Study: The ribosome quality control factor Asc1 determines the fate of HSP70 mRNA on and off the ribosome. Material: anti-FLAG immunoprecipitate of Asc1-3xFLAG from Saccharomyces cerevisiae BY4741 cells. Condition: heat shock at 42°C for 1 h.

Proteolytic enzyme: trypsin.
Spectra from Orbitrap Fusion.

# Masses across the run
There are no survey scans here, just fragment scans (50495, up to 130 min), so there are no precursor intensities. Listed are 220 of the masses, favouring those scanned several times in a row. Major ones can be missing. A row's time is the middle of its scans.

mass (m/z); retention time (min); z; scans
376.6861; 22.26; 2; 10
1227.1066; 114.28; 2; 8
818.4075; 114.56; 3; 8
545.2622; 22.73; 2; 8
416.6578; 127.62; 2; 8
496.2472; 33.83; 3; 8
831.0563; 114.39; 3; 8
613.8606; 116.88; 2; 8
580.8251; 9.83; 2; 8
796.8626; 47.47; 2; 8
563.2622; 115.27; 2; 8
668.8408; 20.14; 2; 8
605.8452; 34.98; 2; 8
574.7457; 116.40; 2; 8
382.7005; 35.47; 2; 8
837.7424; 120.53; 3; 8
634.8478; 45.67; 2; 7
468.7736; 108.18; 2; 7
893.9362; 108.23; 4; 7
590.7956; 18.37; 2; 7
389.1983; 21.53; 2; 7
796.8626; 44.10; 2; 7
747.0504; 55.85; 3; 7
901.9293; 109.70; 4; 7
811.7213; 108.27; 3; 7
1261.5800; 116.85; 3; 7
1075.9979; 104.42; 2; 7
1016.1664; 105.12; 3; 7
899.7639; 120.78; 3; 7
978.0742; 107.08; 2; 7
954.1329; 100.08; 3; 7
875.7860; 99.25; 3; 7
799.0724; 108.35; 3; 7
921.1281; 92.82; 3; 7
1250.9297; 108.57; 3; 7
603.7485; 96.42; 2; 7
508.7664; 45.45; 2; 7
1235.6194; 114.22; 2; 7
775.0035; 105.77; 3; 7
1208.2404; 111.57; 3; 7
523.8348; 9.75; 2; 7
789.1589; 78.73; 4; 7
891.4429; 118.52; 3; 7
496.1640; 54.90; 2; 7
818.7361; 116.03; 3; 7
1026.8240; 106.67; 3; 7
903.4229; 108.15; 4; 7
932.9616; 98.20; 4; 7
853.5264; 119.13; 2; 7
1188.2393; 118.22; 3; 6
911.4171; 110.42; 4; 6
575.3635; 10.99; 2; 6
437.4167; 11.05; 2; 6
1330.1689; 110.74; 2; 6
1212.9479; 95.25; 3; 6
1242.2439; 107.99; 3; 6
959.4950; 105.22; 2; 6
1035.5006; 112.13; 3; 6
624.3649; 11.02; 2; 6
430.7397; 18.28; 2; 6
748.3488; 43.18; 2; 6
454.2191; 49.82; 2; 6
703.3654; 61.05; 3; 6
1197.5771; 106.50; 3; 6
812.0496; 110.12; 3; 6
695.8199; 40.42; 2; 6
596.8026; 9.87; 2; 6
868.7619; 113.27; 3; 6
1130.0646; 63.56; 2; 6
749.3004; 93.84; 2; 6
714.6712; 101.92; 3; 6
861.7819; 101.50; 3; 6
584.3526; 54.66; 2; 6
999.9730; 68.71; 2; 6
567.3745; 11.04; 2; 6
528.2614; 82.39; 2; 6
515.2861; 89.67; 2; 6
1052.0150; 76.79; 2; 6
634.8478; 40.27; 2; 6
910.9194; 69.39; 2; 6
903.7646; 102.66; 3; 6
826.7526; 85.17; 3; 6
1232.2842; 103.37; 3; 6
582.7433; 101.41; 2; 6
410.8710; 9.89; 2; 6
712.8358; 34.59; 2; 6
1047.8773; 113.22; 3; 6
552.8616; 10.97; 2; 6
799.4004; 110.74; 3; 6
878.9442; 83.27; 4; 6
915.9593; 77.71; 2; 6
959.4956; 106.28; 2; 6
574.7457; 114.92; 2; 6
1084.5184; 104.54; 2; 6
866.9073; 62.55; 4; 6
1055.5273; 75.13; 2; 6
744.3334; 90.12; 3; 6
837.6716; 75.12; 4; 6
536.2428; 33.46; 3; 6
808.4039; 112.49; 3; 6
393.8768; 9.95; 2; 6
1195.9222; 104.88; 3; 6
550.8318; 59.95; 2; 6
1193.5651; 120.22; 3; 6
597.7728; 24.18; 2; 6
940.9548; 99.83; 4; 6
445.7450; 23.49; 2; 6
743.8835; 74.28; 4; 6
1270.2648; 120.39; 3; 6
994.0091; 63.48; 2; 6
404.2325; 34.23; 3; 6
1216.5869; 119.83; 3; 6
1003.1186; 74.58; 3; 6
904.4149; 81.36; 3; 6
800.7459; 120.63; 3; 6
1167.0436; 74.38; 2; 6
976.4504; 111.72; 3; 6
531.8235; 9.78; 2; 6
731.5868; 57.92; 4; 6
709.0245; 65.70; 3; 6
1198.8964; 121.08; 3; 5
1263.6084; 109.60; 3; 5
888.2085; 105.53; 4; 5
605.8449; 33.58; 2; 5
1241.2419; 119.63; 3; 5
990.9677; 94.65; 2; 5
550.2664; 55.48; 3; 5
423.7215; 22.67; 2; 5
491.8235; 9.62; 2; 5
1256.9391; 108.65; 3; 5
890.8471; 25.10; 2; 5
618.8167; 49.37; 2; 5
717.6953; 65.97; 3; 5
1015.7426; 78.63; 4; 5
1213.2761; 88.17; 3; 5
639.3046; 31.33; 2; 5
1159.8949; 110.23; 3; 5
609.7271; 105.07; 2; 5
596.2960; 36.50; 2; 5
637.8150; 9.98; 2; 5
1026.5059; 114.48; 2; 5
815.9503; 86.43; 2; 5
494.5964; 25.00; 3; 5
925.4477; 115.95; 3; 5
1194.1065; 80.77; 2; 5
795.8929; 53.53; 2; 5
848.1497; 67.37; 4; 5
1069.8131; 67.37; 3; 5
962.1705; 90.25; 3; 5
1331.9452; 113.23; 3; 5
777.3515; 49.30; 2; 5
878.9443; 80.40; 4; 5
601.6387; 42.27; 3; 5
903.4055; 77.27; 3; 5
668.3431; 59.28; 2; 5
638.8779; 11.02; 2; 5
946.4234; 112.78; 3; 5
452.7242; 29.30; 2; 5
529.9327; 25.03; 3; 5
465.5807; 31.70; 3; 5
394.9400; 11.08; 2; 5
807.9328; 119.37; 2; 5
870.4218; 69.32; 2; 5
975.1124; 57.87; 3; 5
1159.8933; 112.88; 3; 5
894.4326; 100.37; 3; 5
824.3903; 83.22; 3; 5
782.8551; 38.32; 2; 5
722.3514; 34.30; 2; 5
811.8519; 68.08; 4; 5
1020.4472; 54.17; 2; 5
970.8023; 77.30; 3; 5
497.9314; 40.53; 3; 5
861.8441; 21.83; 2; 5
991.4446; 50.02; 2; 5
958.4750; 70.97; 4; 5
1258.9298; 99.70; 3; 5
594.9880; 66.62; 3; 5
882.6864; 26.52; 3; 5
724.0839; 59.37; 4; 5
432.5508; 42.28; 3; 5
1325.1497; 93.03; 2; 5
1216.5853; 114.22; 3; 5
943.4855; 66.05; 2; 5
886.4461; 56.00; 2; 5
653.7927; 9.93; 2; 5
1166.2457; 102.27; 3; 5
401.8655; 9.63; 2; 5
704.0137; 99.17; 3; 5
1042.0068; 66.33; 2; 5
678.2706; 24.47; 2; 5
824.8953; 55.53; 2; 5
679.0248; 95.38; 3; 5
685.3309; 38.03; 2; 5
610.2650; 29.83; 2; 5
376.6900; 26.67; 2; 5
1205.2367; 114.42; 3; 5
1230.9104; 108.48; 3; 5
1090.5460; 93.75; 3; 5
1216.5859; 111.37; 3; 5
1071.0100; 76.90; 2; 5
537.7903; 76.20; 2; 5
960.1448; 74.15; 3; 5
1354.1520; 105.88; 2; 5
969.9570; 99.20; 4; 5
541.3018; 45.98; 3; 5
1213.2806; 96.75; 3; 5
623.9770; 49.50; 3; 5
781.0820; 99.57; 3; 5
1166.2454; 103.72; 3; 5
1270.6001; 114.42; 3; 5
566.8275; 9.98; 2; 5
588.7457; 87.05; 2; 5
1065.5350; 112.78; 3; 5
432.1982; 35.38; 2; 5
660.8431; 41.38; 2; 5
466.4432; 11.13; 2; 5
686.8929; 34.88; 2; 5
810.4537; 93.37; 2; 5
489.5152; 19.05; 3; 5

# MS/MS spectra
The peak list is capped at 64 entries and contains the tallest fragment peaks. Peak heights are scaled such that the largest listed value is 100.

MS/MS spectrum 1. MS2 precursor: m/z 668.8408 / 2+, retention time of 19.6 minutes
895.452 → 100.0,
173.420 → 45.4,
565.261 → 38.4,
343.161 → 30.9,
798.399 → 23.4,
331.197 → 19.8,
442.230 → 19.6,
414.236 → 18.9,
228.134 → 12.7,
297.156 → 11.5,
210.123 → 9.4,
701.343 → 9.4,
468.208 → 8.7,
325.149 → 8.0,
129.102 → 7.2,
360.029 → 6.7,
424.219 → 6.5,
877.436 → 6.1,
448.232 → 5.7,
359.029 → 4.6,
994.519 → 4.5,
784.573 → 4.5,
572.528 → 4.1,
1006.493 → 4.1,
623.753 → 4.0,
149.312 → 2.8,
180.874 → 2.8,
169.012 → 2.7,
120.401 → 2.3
Sequences that fit:
#1 (+27.99)-KADVPPPSADPSK [65%]
#2 K(+27.99)ADVPPPSADPSK [20%]
Fragment matches for the leading candidate:
331.197  y_3
701.343  y_7
798.399  y_8
895.452  y_9
448.232  y_9^2
994.519  y_10
228.134  b_2
343.161  b_3
442.230  b_4
1006.493  b_10
877.436  y_9-H2O
210.123  b_2-H2O
325.149  b_3-H2O
424.219  b_4-H2O
129.102  a_1
414.236  a_4
468.208  int(PPSAD)
565.261  int(PPPSAD)

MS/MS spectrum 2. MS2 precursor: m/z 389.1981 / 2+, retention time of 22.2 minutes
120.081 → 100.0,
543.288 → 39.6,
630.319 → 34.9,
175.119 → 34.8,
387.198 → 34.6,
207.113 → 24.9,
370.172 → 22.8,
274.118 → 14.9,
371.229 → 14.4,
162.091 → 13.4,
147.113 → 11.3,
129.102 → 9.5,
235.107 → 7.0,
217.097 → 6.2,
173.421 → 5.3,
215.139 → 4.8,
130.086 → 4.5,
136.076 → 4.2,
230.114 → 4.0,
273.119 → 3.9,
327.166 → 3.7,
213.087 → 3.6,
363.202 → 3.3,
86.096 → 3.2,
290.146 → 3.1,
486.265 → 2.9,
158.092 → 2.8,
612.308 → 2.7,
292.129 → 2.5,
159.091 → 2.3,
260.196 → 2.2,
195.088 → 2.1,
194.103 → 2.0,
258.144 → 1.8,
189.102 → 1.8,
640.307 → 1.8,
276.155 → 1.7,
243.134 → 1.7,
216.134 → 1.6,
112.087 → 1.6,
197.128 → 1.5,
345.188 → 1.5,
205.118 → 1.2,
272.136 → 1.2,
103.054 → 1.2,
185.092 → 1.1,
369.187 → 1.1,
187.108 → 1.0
Sequences that fit:
#1 FSGVPDR [99%]
Fragment matches:
175.119  y_1
290.146  y_2
387.198  y_3
486.265  y_4
543.288  y_5
630.319  y_6
235.107  b_2
292.129  b_3
158.092  y_1-NH3
272.136  y_2-H2O
273.119  y_2-NH3
369.187  y_3-H2O
370.172  y_3-NH3
612.308  y_6-H2O
217.097  b_2-H2O
274.118  b_3-H2O
207.113  a_2
185.092  int(PD-CO)
197.128  int(VP)
213.087  int(PD)
112.087  imm(R-NH3)
120.081  imm(F)

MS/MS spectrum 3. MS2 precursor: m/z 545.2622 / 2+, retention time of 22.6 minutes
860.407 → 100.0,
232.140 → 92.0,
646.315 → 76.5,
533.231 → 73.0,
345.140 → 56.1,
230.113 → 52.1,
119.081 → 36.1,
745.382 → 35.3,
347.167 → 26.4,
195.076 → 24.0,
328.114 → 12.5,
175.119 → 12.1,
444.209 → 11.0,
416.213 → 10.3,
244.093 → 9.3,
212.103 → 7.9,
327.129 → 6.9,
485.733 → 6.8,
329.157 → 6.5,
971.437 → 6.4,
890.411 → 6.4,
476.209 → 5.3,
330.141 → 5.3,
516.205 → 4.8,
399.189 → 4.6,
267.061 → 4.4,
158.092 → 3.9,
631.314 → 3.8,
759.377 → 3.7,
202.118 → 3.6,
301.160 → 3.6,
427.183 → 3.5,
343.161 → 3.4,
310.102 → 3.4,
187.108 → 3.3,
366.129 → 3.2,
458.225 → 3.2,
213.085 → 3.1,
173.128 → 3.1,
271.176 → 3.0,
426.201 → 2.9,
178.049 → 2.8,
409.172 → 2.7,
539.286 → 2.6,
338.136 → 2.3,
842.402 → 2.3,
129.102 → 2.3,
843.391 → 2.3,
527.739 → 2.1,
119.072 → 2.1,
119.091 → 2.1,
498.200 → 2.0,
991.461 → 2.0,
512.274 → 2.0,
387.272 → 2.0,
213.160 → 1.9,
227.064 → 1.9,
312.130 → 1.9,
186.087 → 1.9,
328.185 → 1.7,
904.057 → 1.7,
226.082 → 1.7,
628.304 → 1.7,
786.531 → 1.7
Sequences that fit:
#1 TQDVLGEN(+0.98)GR [99%]
Fragment matches:
175.119  y_1
232.140  y_2
347.167  y_3
476.209  y_4
533.231  y_5
646.315  y_6
745.382  y_7
860.407  y_8
230.113  b_2
345.140  b_3
444.209  b_4
158.092  y_1-NH3
329.157  y_3-H2O
330.141  y_3-NH3
516.205  y_5-NH3
628.304  y_6-H2O
842.402  y_8-H2O
843.391  y_8-NH3
971.437  y_9-NH3
485.733  y_9-H2O^2
212.103  b_2-H2O
213.085  b_2-NH3
327.129  b_3-H2O
328.114  b_3-NH3
426.201  b_4-H2O
427.183  b_4-NH3
539.286  b_5-H2O
202.118  a_2
416.213  a_4
213.160  int(VL)
244.093  int(QD)
328.185  int(DVL)
343.161  int(QDV)

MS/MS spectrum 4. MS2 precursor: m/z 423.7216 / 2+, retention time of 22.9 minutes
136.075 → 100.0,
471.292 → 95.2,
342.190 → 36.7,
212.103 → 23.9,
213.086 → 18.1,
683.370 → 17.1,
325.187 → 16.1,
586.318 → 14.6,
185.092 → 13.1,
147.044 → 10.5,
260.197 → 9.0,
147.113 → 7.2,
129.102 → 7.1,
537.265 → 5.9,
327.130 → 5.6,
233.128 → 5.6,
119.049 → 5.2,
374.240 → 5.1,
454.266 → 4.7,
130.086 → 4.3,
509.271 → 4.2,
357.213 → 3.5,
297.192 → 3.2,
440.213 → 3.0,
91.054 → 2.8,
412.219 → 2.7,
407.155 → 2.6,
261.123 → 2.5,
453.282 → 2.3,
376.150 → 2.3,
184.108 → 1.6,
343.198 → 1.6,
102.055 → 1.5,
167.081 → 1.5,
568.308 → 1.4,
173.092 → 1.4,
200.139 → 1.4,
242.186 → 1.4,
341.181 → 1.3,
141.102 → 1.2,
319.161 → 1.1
Sequences that fit:
#1 YPDPNIK [99%]
Fragment matches:
147.113  y_1
260.197  y_2
374.240  y_3
471.292  y_4
586.318  y_5
683.370  y_6
342.190  y_6^2
261.123  b_2
376.150  b_3
129.102  y_1-H2O
130.086  y_1-NH3
242.186  y_2-H2O
357.213  y_3-NH3
453.282  y_4-H2O
454.266  y_4-NH3
568.308  y_5-H2O
233.128  a_2
184.108  int(PN-CO)
185.092  int(PD-CO)
212.103  int(PN)
213.086  int(PD)
325.187  int(PNI)
327.130  int(DPN)
440.213  int(DPNI)
537.265  int(PDPNI)
136.075  imm(Y)

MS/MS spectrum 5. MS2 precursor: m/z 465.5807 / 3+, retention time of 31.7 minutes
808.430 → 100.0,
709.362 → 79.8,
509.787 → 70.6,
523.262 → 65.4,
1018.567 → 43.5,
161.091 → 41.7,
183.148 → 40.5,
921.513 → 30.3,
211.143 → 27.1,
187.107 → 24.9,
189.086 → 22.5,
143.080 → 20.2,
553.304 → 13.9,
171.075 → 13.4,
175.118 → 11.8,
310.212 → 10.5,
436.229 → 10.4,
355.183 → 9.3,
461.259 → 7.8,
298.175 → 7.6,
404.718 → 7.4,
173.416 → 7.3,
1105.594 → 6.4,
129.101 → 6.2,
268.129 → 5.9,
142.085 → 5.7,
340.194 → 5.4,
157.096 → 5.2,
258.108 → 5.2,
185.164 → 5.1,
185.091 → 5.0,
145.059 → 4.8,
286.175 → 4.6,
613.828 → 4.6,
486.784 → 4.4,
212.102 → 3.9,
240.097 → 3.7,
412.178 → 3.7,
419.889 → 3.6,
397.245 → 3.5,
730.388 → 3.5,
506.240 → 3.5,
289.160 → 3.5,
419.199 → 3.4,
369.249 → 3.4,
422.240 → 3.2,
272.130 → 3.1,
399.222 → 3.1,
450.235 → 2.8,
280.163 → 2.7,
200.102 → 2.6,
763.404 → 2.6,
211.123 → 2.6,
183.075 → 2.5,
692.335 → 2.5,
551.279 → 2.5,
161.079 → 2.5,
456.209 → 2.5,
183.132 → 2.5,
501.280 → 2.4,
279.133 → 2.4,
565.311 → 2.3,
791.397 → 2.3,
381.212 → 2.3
Sequences that fit:
#1 TSTSPIVK(+58.01)SFNR [75%]
Fragment matches:
175.118  y_1
289.160  y_2
436.229  y_3
523.262  y_4
709.362  y_5
355.183  y_5^2
808.430  y_6
404.718  y_6^2
921.513  y_7
461.259  y_7^2
1018.567  y_8
509.787  y_8^2
1105.594  y_9
553.304  y_9^2
189.086  b_2
419.199  y_3-NH3
506.240  y_4-NH3
692.335  y_5-NH3
791.397  y_6-NH3
171.075  b_2-H2O
456.209  b_5-H2O
161.091  a_2
157.096  int(SP-CO)
183.148  int(PI-CO)
185.091  int(SP)
211.143  int(PI)
280.163  int(SPI-H2O)
286.175  int(VK(+58.01))
298.175  int(SPI)
310.212  int(PIV)
397.245  int(SPIV)
399.222  int(TSPI)

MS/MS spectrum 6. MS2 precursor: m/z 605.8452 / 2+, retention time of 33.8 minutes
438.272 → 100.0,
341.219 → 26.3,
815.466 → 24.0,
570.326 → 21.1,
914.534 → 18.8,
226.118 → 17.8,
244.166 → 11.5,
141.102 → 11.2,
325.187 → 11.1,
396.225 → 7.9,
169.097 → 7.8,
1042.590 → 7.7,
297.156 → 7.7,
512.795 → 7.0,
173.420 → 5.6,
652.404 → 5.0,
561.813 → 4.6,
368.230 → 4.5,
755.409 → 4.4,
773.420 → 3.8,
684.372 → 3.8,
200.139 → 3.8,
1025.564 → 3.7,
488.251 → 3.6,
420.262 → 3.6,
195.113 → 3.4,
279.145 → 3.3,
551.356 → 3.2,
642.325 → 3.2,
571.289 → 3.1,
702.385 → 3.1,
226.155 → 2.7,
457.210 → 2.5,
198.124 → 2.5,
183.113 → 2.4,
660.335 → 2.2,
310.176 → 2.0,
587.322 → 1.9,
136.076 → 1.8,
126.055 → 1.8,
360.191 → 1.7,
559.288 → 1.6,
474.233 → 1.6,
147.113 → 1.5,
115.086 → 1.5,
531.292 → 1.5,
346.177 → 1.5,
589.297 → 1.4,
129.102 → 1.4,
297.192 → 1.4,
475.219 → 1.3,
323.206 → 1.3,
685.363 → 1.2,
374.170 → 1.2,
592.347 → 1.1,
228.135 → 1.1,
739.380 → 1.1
Sequences that fit:
#1 APQVYTIPPPK [99%]
Fragment matches:
147.113  y_1
244.166  y_2
341.219  y_3
438.272  y_4
551.356  y_5
652.404  y_6
815.466  y_7
914.534  y_8
1042.590  y_9
570.326  y_10^2
169.097  b_2
297.156  b_3
396.225  b_4
559.288  b_5
660.335  b_6
773.420  b_7
129.102  y_1-H2O
226.155  y_2-H2O
323.206  y_3-H2O
420.262  y_4-H2O
1025.564  y_9-NH3
512.795  y_9-H2O^2
561.813  y_10-NH3^2
279.145  b_3-H2O
642.325  b_6-H2O
755.409  b_7-H2O
141.102  a_2
368.230  a_4
531.292  a_5
195.113  int(PP)
198.124  int(PQ-CO)
200.139  int(QV-CO)
226.118  int(PQ)
228.135  int(QV)
325.187  int(PQV)
488.251  int(PQVY)
589.297  int(PQVYT)
702.385  int(PQVYTI)
136.076  imm(Y)

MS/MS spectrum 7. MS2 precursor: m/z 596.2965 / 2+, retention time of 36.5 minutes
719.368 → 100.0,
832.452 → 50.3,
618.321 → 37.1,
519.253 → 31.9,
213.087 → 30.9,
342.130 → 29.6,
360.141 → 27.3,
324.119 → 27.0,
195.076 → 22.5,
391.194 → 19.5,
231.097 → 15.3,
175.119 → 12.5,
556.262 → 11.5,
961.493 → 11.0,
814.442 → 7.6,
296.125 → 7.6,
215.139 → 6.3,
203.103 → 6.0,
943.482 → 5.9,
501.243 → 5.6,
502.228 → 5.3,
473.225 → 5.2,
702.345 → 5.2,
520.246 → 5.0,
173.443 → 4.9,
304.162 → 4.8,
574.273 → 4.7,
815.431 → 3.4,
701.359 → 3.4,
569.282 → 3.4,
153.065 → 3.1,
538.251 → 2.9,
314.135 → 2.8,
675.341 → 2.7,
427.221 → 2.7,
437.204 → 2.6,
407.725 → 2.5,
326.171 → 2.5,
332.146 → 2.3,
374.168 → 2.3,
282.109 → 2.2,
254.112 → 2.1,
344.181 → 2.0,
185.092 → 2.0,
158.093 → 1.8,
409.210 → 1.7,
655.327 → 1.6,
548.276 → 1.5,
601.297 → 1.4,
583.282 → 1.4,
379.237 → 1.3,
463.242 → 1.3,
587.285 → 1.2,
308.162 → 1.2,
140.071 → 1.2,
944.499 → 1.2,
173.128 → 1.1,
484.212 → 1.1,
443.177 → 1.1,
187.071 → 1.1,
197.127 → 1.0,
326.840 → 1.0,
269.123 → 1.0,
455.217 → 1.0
Sequences that fit:
#1 (+42.01)-STELTVQSER [99%]
Fragment matches:
175.119  y_1
304.162  y_2
391.194  y_3
519.253  y_4
618.321  y_5
719.368  y_6
832.452  y_7
961.493  y_8
231.097  b_2
360.141  b_3
473.225  b_4
574.273  b_5
158.093  y_1-NH3
374.168  y_3-NH3
501.243  y_4-H2O
502.228  y_4-NH3
601.297  y_5-NH3
701.359  y_6-H2O
702.345  y_6-NH3
814.442  y_7-H2O
815.431  y_7-NH3
407.725  y_7-H2O^2
943.482  y_8-H2O
213.087  b_2-H2O
342.130  b_3-H2O
455.217  b_4-H2O
556.262  b_5-H2O
655.327  b_6-H2O
203.103  a_2
332.146  a_3
197.127  int(LT-H2O)
215.139  int(LT)
326.171  int(TEL-H2O)
344.181  int(TEL)

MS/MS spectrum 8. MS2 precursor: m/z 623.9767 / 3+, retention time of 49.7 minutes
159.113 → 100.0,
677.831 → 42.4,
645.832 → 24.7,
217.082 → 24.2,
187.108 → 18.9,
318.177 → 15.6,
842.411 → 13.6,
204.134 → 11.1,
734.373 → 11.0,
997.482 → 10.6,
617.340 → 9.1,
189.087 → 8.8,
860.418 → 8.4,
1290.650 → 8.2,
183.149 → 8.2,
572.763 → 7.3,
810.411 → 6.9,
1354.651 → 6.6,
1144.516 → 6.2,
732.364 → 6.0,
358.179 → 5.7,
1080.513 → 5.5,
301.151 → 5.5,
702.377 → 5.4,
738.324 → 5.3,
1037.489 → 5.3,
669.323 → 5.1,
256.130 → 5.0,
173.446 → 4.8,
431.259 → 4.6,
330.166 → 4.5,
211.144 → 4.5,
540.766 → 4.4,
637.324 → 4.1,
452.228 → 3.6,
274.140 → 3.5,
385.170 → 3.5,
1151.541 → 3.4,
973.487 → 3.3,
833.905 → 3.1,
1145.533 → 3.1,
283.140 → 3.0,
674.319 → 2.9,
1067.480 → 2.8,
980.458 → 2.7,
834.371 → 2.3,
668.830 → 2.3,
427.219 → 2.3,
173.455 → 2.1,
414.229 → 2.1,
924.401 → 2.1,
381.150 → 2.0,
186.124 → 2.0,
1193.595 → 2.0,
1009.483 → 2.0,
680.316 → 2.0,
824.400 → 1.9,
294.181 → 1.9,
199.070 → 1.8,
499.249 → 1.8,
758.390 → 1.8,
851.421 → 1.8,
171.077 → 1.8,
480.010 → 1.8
Sequences that fit:
#1 SVSELPIM(+15.99)HQDWLNGK [99%]
Fragment matches:
204.134  y_2
318.177  y_3
431.259  y_4
617.340  y_5
732.364  y_6
860.418  y_7
997.482  y_8
499.249  y_8^2
1144.516  y_9
572.763  y_9^2
1354.651  y_11
677.831  y_11^2
734.373  y_12^2
842.411  y_14^2
187.108  b_2
274.140  b_3
833.905  b_14^2
186.124  y_2-H2O
301.151  y_3-NH3
414.229  y_4-NH3
358.179  y_6-NH3^2
980.458  y_8-NH3
540.766  y_9-CH4SO^2
1290.650  y_11-CH4SO
645.832  y_11-CH4SO^2
668.830  y_11-H2O^2
669.323  y_11-NH3^2
702.377  y_12-CH4SO^2
810.411  y_14-CH4SO^2
256.130  b_3-H2O
385.170  b_4-H2O
159.113  a_2
183.149  int(LP-CO)
189.087  int(SE-CO)
199.070  int(SE-H2O)
211.144  int(LP)
217.082  int(SE)
330.166  int(SEL)
381.150  int(HQD)
427.219  int(SELP)
738.324  int(PIM(+15.99)HQD)

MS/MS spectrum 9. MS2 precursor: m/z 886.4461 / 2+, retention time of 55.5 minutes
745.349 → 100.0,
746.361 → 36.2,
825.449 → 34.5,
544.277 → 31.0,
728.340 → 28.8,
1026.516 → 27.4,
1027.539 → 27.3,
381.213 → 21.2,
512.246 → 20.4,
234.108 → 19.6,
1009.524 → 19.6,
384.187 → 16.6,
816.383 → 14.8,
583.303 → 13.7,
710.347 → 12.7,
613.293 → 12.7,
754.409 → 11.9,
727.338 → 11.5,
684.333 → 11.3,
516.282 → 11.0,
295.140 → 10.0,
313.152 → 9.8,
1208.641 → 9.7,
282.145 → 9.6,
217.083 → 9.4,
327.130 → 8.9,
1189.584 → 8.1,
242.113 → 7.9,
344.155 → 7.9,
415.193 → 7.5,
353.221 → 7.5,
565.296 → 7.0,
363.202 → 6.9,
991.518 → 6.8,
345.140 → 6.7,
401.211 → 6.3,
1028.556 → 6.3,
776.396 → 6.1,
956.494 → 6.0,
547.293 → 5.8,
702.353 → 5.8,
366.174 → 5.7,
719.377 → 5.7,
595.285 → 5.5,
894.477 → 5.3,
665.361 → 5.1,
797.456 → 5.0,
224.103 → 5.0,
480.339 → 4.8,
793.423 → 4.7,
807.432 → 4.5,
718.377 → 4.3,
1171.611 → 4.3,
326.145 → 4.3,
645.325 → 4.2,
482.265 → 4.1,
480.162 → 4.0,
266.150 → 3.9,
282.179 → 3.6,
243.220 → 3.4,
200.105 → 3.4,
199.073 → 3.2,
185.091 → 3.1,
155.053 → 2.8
Sequences that fit:
#1 TTPPSVYPLAPGSAAQTN [90%]
Fragment matches:
234.108  y_2
745.349  y_8
816.383  y_9
1026.516  y_11
1189.584  y_12
583.303  b_6
746.361  b_7
956.494  b_9
1027.539  b_10
217.083  y_2-NH3
344.155  y_3-H2O
345.140  y_3-NH3
415.193  y_4-H2O
727.338  y_8-H2O
185.091  b_2-H2O
282.145  b_3-H2O
565.296  b_6-H2O
1009.524  b_10-H2O
718.377  a_7
224.103  int(PGS-H2O)
242.113  int(PGS)
282.179  int(PLA)
381.213  int(PPSV)
384.187  int(PGSAA)
512.246  int(PGSAAQ)
544.277  int(PPSVY)

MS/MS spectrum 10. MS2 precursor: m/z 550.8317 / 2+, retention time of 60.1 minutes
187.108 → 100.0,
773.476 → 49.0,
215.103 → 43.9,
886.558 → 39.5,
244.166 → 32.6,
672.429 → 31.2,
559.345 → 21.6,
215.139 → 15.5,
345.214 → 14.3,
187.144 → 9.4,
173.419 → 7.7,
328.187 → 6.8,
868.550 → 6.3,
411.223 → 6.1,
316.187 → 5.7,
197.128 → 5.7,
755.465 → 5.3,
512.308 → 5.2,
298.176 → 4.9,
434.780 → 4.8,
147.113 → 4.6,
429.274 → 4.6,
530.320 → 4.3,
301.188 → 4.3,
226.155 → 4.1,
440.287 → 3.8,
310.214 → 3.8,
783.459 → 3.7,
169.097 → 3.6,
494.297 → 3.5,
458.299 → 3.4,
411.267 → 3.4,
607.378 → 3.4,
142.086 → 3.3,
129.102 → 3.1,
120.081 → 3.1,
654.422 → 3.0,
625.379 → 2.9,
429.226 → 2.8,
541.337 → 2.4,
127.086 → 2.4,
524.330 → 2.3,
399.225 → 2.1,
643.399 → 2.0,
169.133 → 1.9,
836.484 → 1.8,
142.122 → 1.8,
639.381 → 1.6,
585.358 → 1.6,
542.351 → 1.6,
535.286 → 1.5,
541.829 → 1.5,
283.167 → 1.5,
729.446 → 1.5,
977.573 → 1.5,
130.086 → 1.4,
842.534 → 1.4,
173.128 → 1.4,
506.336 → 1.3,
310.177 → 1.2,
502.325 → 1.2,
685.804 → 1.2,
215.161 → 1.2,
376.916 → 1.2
Sequences that fit:
#1 DVLTITLTPK [99%]
Fragment matches:
147.113  y_1
244.166  y_2
345.214  y_3
458.299  y_4
559.345  y_5
672.429  y_6
773.476  y_7
886.558  y_8
215.103  b_2
328.187  b_3
129.102  y_1-H2O
130.086  y_1-NH3
226.155  y_2-H2O
440.287  y_4-H2O
541.337  y_5-H2O
654.422  y_6-H2O
755.465  y_7-H2O
868.550  y_8-H2O
434.780  y_8-H2O^2
310.177  b_3-H2O
411.223  b_4-H2O
187.108  a_2
541.829  p-H2O^2
187.144  int(LT-CO)
197.128  int(LT-H2O)
215.139  int(LT)
298.176  int(TIT-H2O)
316.187  int(TIT)
429.274  int(LTIT)

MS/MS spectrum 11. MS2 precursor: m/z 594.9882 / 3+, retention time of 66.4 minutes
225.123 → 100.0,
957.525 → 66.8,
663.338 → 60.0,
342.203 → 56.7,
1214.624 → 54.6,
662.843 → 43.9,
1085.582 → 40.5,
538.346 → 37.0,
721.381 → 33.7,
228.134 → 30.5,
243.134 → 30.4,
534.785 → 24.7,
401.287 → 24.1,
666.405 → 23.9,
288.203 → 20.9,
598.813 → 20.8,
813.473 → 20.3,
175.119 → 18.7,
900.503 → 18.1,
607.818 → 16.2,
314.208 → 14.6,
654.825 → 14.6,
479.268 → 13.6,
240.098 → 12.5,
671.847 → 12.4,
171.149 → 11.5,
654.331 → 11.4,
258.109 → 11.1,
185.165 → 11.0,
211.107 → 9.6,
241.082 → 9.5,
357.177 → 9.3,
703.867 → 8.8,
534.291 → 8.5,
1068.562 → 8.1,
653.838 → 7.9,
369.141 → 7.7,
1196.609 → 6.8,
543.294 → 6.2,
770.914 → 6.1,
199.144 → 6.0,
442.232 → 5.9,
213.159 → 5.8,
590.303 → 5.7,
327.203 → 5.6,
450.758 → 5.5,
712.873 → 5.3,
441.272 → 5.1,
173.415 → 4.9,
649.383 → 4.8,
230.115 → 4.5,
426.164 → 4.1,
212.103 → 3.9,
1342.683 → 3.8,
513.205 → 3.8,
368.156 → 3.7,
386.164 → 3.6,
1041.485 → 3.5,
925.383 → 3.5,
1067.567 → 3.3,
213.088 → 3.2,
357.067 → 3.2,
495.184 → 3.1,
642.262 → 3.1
Sequences that fit:
#1 (+42.01)-SLVVQEQGSFQHILR [99%]
Fragment matches:
175.119  y_1
288.203  y_2
401.287  y_3
538.346  y_4
666.405  y_5
813.473  y_6
900.503  y_7
450.758  y_7^2
957.525  y_8
479.268  y_8^2
1085.582  y_9
543.294  y_9^2
1214.624  y_10
607.818  y_10^2
1342.683  y_11
671.847  y_11^2
721.381  y_12^2
770.914  y_13^2
243.134  b_2
342.203  b_3
441.272  b_4
649.383  y_5-NH3
1067.567  y_9-H2O
1068.562  y_9-NH3
534.291  y_9-H2O^2
534.785  y_9-NH3^2
1196.609  y_10-H2O
598.813  y_10-H2O^2
662.843  y_11-H2O^2
663.338  y_11-NH3^2
712.873  y_12-NH3^2
225.123  b_2-H2O
314.208  a_3
171.149  int(VV-CO)
185.165  int(LV-CO)
199.144  int(VV)
213.159  int(LV)
228.134  int(VQ)
230.115  int(QE-CO)
240.098  int(QE-H2O)
258.109  int(QE)
327.203  int(VVQ)
357.177  int(VQE)
368.156  int(QEQ-H2O)
386.164  int(QEQ)

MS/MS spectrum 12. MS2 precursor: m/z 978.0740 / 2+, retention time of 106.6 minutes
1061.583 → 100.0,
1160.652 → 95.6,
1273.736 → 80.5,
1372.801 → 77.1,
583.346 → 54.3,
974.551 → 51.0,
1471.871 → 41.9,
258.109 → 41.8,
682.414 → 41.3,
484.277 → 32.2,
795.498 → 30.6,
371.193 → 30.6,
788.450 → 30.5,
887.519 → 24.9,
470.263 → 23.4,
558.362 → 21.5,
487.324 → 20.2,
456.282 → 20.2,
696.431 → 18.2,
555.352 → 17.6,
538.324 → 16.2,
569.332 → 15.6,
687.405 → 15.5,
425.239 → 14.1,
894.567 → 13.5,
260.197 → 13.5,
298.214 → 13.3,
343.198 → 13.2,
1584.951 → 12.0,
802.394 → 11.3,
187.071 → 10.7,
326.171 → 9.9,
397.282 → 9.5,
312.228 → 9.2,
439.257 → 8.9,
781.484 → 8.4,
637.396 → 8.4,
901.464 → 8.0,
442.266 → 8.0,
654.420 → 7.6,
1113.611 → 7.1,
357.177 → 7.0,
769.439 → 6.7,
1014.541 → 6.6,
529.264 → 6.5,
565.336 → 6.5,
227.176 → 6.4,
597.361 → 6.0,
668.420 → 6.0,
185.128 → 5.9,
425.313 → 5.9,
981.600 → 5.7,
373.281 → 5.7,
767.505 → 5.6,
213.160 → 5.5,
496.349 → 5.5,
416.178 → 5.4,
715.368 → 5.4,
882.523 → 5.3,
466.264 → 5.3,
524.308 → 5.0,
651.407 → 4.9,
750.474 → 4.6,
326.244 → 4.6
Sequences that fit:
#1 GEALLVVLVSSVTEANIIK [99%]
Fragment matches:
260.197  y_2
373.281  y_3
487.324  y_4
558.362  y_5
687.405  y_6
788.450  y_7
887.519  y_8
974.551  y_9
1061.583  y_10
1160.652  y_11
1273.736  y_12
1372.801  y_13
1471.871  y_14
1584.951  y_15
187.071  b_2
258.109  b_3
371.193  b_4
484.277  b_5
583.346  b_6
682.414  b_7
795.498  b_8
894.567  b_9
981.600  b_10
466.264  b_5-H2O
565.336  b_6-H2O
343.198  a_4
456.282  a_5
555.352  a_6
654.420  a_7
767.505  a_8
185.128  int(AL)
213.160  int(LV)
227.176  int(LL)
298.214  int(ALL)
312.228  int(LVV)
326.244  int(LLV)
397.282  int(ALLV)
416.178  int(TEAN)
425.313  int(LLVV)

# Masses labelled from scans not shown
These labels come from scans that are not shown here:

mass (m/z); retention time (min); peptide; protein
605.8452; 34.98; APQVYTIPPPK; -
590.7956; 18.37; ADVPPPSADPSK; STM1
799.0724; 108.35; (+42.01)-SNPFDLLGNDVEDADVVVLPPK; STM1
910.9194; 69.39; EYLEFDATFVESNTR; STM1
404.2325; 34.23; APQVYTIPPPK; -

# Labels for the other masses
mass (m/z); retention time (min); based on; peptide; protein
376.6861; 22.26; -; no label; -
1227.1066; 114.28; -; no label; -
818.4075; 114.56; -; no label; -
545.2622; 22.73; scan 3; TQDVLGEN(+0.98)GR; RPS3
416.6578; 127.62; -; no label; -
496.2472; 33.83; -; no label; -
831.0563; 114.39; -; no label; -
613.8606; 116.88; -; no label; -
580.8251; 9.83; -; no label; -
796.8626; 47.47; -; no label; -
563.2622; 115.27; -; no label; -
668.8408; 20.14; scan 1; (+27.99)-KADVPPPSADPSK (site uncertain); STM1
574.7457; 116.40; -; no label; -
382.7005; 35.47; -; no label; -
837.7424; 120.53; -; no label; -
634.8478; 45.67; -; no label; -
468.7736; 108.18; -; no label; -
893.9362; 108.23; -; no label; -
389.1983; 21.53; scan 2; FSGVPDR; -
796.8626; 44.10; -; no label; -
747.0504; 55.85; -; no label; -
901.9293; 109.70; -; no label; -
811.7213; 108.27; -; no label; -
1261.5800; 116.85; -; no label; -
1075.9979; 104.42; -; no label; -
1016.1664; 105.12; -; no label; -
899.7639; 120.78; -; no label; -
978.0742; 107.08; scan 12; GEALLVVLVSSVTEANIIK; RPS12
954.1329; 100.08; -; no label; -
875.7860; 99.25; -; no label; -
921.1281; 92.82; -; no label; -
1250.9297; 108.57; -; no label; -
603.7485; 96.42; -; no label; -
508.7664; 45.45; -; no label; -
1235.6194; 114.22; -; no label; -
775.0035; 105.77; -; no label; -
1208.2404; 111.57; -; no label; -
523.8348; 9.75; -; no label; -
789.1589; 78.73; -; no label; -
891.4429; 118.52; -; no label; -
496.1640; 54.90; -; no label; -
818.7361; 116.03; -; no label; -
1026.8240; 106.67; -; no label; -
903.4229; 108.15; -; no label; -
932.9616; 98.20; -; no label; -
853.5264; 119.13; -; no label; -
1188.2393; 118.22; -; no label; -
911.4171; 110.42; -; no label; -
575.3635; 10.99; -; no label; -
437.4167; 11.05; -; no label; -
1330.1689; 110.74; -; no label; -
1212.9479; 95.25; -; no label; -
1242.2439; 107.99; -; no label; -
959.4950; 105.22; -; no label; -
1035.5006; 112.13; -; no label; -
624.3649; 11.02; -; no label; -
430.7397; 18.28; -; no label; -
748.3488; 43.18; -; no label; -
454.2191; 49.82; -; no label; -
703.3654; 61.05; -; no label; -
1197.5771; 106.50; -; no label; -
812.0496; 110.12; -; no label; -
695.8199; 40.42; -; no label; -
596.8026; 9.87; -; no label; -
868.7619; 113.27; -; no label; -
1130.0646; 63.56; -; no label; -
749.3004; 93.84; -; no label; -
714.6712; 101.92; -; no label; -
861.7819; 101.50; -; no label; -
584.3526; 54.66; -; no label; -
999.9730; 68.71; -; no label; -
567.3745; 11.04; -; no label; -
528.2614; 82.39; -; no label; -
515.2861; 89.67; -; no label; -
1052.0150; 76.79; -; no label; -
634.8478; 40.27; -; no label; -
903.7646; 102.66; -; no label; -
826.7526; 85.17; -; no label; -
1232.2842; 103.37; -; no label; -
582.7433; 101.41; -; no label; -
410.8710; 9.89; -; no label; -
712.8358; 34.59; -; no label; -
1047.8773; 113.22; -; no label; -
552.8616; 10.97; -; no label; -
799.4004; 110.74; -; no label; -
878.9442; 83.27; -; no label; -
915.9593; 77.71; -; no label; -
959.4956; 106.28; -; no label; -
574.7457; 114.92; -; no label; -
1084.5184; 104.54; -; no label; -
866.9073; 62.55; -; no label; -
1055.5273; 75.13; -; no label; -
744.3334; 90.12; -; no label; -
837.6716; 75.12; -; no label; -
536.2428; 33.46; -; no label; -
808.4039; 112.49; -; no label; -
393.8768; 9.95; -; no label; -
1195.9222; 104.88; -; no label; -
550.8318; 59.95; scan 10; DVLTITLTPK; -
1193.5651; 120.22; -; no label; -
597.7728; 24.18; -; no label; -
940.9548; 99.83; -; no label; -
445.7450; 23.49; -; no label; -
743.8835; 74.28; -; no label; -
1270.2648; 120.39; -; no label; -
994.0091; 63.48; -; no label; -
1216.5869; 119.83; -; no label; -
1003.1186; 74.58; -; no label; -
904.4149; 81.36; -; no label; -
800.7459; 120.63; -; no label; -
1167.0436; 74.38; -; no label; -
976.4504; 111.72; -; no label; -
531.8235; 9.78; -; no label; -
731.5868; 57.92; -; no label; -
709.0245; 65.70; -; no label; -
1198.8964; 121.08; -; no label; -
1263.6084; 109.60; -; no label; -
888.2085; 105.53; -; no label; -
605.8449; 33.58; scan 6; APQVYTIPPPK; -
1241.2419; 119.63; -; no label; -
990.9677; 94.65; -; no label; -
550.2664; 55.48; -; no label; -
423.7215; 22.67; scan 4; YPDPNIK; RPS4B
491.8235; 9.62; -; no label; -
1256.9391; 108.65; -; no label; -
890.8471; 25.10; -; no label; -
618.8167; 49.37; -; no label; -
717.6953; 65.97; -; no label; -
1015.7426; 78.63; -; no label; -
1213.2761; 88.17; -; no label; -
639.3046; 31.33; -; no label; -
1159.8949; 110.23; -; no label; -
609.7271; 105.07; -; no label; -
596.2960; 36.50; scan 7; (+42.01)-STELTVQSER; RPS11A
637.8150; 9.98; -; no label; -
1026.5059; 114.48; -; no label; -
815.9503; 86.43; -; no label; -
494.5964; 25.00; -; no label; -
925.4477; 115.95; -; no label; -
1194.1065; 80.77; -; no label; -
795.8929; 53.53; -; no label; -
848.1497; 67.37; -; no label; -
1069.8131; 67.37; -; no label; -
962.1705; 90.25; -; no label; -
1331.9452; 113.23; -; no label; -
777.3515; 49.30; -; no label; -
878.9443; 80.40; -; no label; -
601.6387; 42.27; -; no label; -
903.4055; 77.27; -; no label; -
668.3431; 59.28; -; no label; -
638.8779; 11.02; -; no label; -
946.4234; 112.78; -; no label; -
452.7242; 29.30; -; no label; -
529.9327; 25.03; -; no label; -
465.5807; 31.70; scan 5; TSTSPIVK(+58.01)SFNR (uncertain); -
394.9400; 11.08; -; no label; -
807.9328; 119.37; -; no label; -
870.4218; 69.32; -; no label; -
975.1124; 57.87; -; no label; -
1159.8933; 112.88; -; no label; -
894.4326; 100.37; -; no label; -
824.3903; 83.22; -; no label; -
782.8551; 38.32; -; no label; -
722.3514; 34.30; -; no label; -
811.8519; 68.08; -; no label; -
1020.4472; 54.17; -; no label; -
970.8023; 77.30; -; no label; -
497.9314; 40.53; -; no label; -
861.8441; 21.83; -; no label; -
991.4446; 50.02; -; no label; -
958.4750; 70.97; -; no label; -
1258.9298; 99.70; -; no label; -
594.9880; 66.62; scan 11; (+42.01)-SLVVQEQGSFQHILR; RPS18A
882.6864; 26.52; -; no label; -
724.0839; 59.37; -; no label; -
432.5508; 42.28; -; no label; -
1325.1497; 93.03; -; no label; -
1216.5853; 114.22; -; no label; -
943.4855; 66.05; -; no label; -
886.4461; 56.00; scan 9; TTPPSVYPLAPGSAAQTN; -
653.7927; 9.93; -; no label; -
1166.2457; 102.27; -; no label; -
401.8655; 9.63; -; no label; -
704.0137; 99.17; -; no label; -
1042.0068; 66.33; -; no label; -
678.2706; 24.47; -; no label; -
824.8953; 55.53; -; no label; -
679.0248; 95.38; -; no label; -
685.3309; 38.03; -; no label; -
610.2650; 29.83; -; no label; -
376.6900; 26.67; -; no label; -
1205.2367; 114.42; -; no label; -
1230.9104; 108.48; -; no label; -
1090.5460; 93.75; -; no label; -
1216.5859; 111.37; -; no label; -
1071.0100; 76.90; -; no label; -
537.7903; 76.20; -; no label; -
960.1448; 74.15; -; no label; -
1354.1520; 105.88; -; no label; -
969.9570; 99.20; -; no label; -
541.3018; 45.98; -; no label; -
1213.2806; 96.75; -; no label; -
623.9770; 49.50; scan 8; SVSELPIM(+15.99)HQDWLNGK; -
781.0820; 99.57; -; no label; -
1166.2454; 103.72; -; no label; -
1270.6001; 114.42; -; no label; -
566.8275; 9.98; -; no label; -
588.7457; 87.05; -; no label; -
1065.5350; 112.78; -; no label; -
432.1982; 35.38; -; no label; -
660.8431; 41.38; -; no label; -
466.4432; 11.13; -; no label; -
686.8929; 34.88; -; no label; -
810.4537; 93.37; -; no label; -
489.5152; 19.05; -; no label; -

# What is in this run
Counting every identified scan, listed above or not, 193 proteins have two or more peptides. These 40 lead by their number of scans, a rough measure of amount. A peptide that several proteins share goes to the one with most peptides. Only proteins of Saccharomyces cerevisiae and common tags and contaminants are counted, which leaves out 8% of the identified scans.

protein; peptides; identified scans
Elongation factor 2 (EFT1, P32324); 49; 133
Small ribosomal subunit protein eS4B (RPS4B, P0CX36); 34; 85
Small ribosomal subunit protein uS3 (RPS3, P05750); 27; 84
Trypsin (P00761, Sus scrofa), a common contaminant; 14; 81
Small ribosomal subunit protein RACK1 (ASC1, P38011); 38; 75
Large ribosomal subunit protein uL4A (RPL4A, P10664); 29; 72
Small ribosomal subunit protein eS1B (RPS1B, P23248); 29; 71
Keratin, type II cytoskeletal 1 (KRT1, P04264, Homo sapiens), a common contaminant; 30; 68
Small ribosomal subunit protein uS7 (RPS5, P26783); 16; 68
Suppressor protein STM1 (STM1, P39015); 19; 67
Small ribosomal subunit protein eS6A (RPS6A, P0CX37); 23; 65
Small ribosomal subunit protein uS13A (RPS18A, P0CX55); 13; 65
Small ribosomal subunit protein uS2B (RPS0B, P46654); 23; 64
Large ribosomal subunit protein eL8A (RPL8A, P17076); 29; 59
Large ribosomal subunit protein uL18 (RPL5, P26321); 24; 59
Small ribosomal subunit protein uS15 (RPS13, P05756); 18; 59
Elongation factor 3A (YEF3, P16521); 33; 57
Ribosome-associated molecular chaperone SSB2 (SSB2, P40150); 28; 56
Small ribosomal subunit protein eS7A (RPS7A, P26786); 27; 54
Small ribosomal subunit protein uS4B (RPS9B, P05755); 21; 53
Small ribosomal subunit protein uS5 (RPS2, P25443); 20; 53
Small ribosomal subunit protein eS12 (RPS12, P48589); 16; 51
Small ribosomal subunit protein eS24A (RPS24A, P0CX31); 17; 47
Small ribosomal subunit protein uS11A (RPS14A, P06367); 14; 45
Eukaryotic translation initiation factor 3 subunit A (RPG1, P38249); 30; 43
Large ribosomal subunit protein uL2B (RPL2B, P0CX46); 24; 43
Small ribosomal subunit protein uS9A (RPS16A, P0CX51); 23; 43
Large ribosomal subunit protein uL30A (RPL7A, P05737); 16; 43
Large ribosomal subunit protein uL3 (RPL3, P14126); 22; 42
Small ribosomal subunit protein uS17A (RPS11A, P0CX47); 21; 42
Small ribosomal subunit protein eS8A (RPS8A, P0CX39); 13; 42
Translation initiation factor RLI1 (RLI1, Q03195); 21; 40
Keratin, type I cytoskeletal 9 (KRT9, P35527, Homo sapiens), a common contaminant; 22; 38
Small ribosomal subunit protein uS10 (RPS20, P38701); 19; 38
Small ribosomal subunit protein uS8A (RPS22A, P0C0W1) (or a close relative); 15; 38
Large ribosomal subunit protein uL10 (RPP0, P05317); 15; 38
Large ribosomal subunit protein uL11A (RPL12A, P0CX53); 9; 38
Ribosome-associated complex subunit SSZ1 (SSZ1, P38788); 24; 37
Large ribosomal subunit protein eL6A (RPL6A, Q02326); 16; 37
Small ribosomal subunit protein eS19B (RPS19B, P07281); 15; 37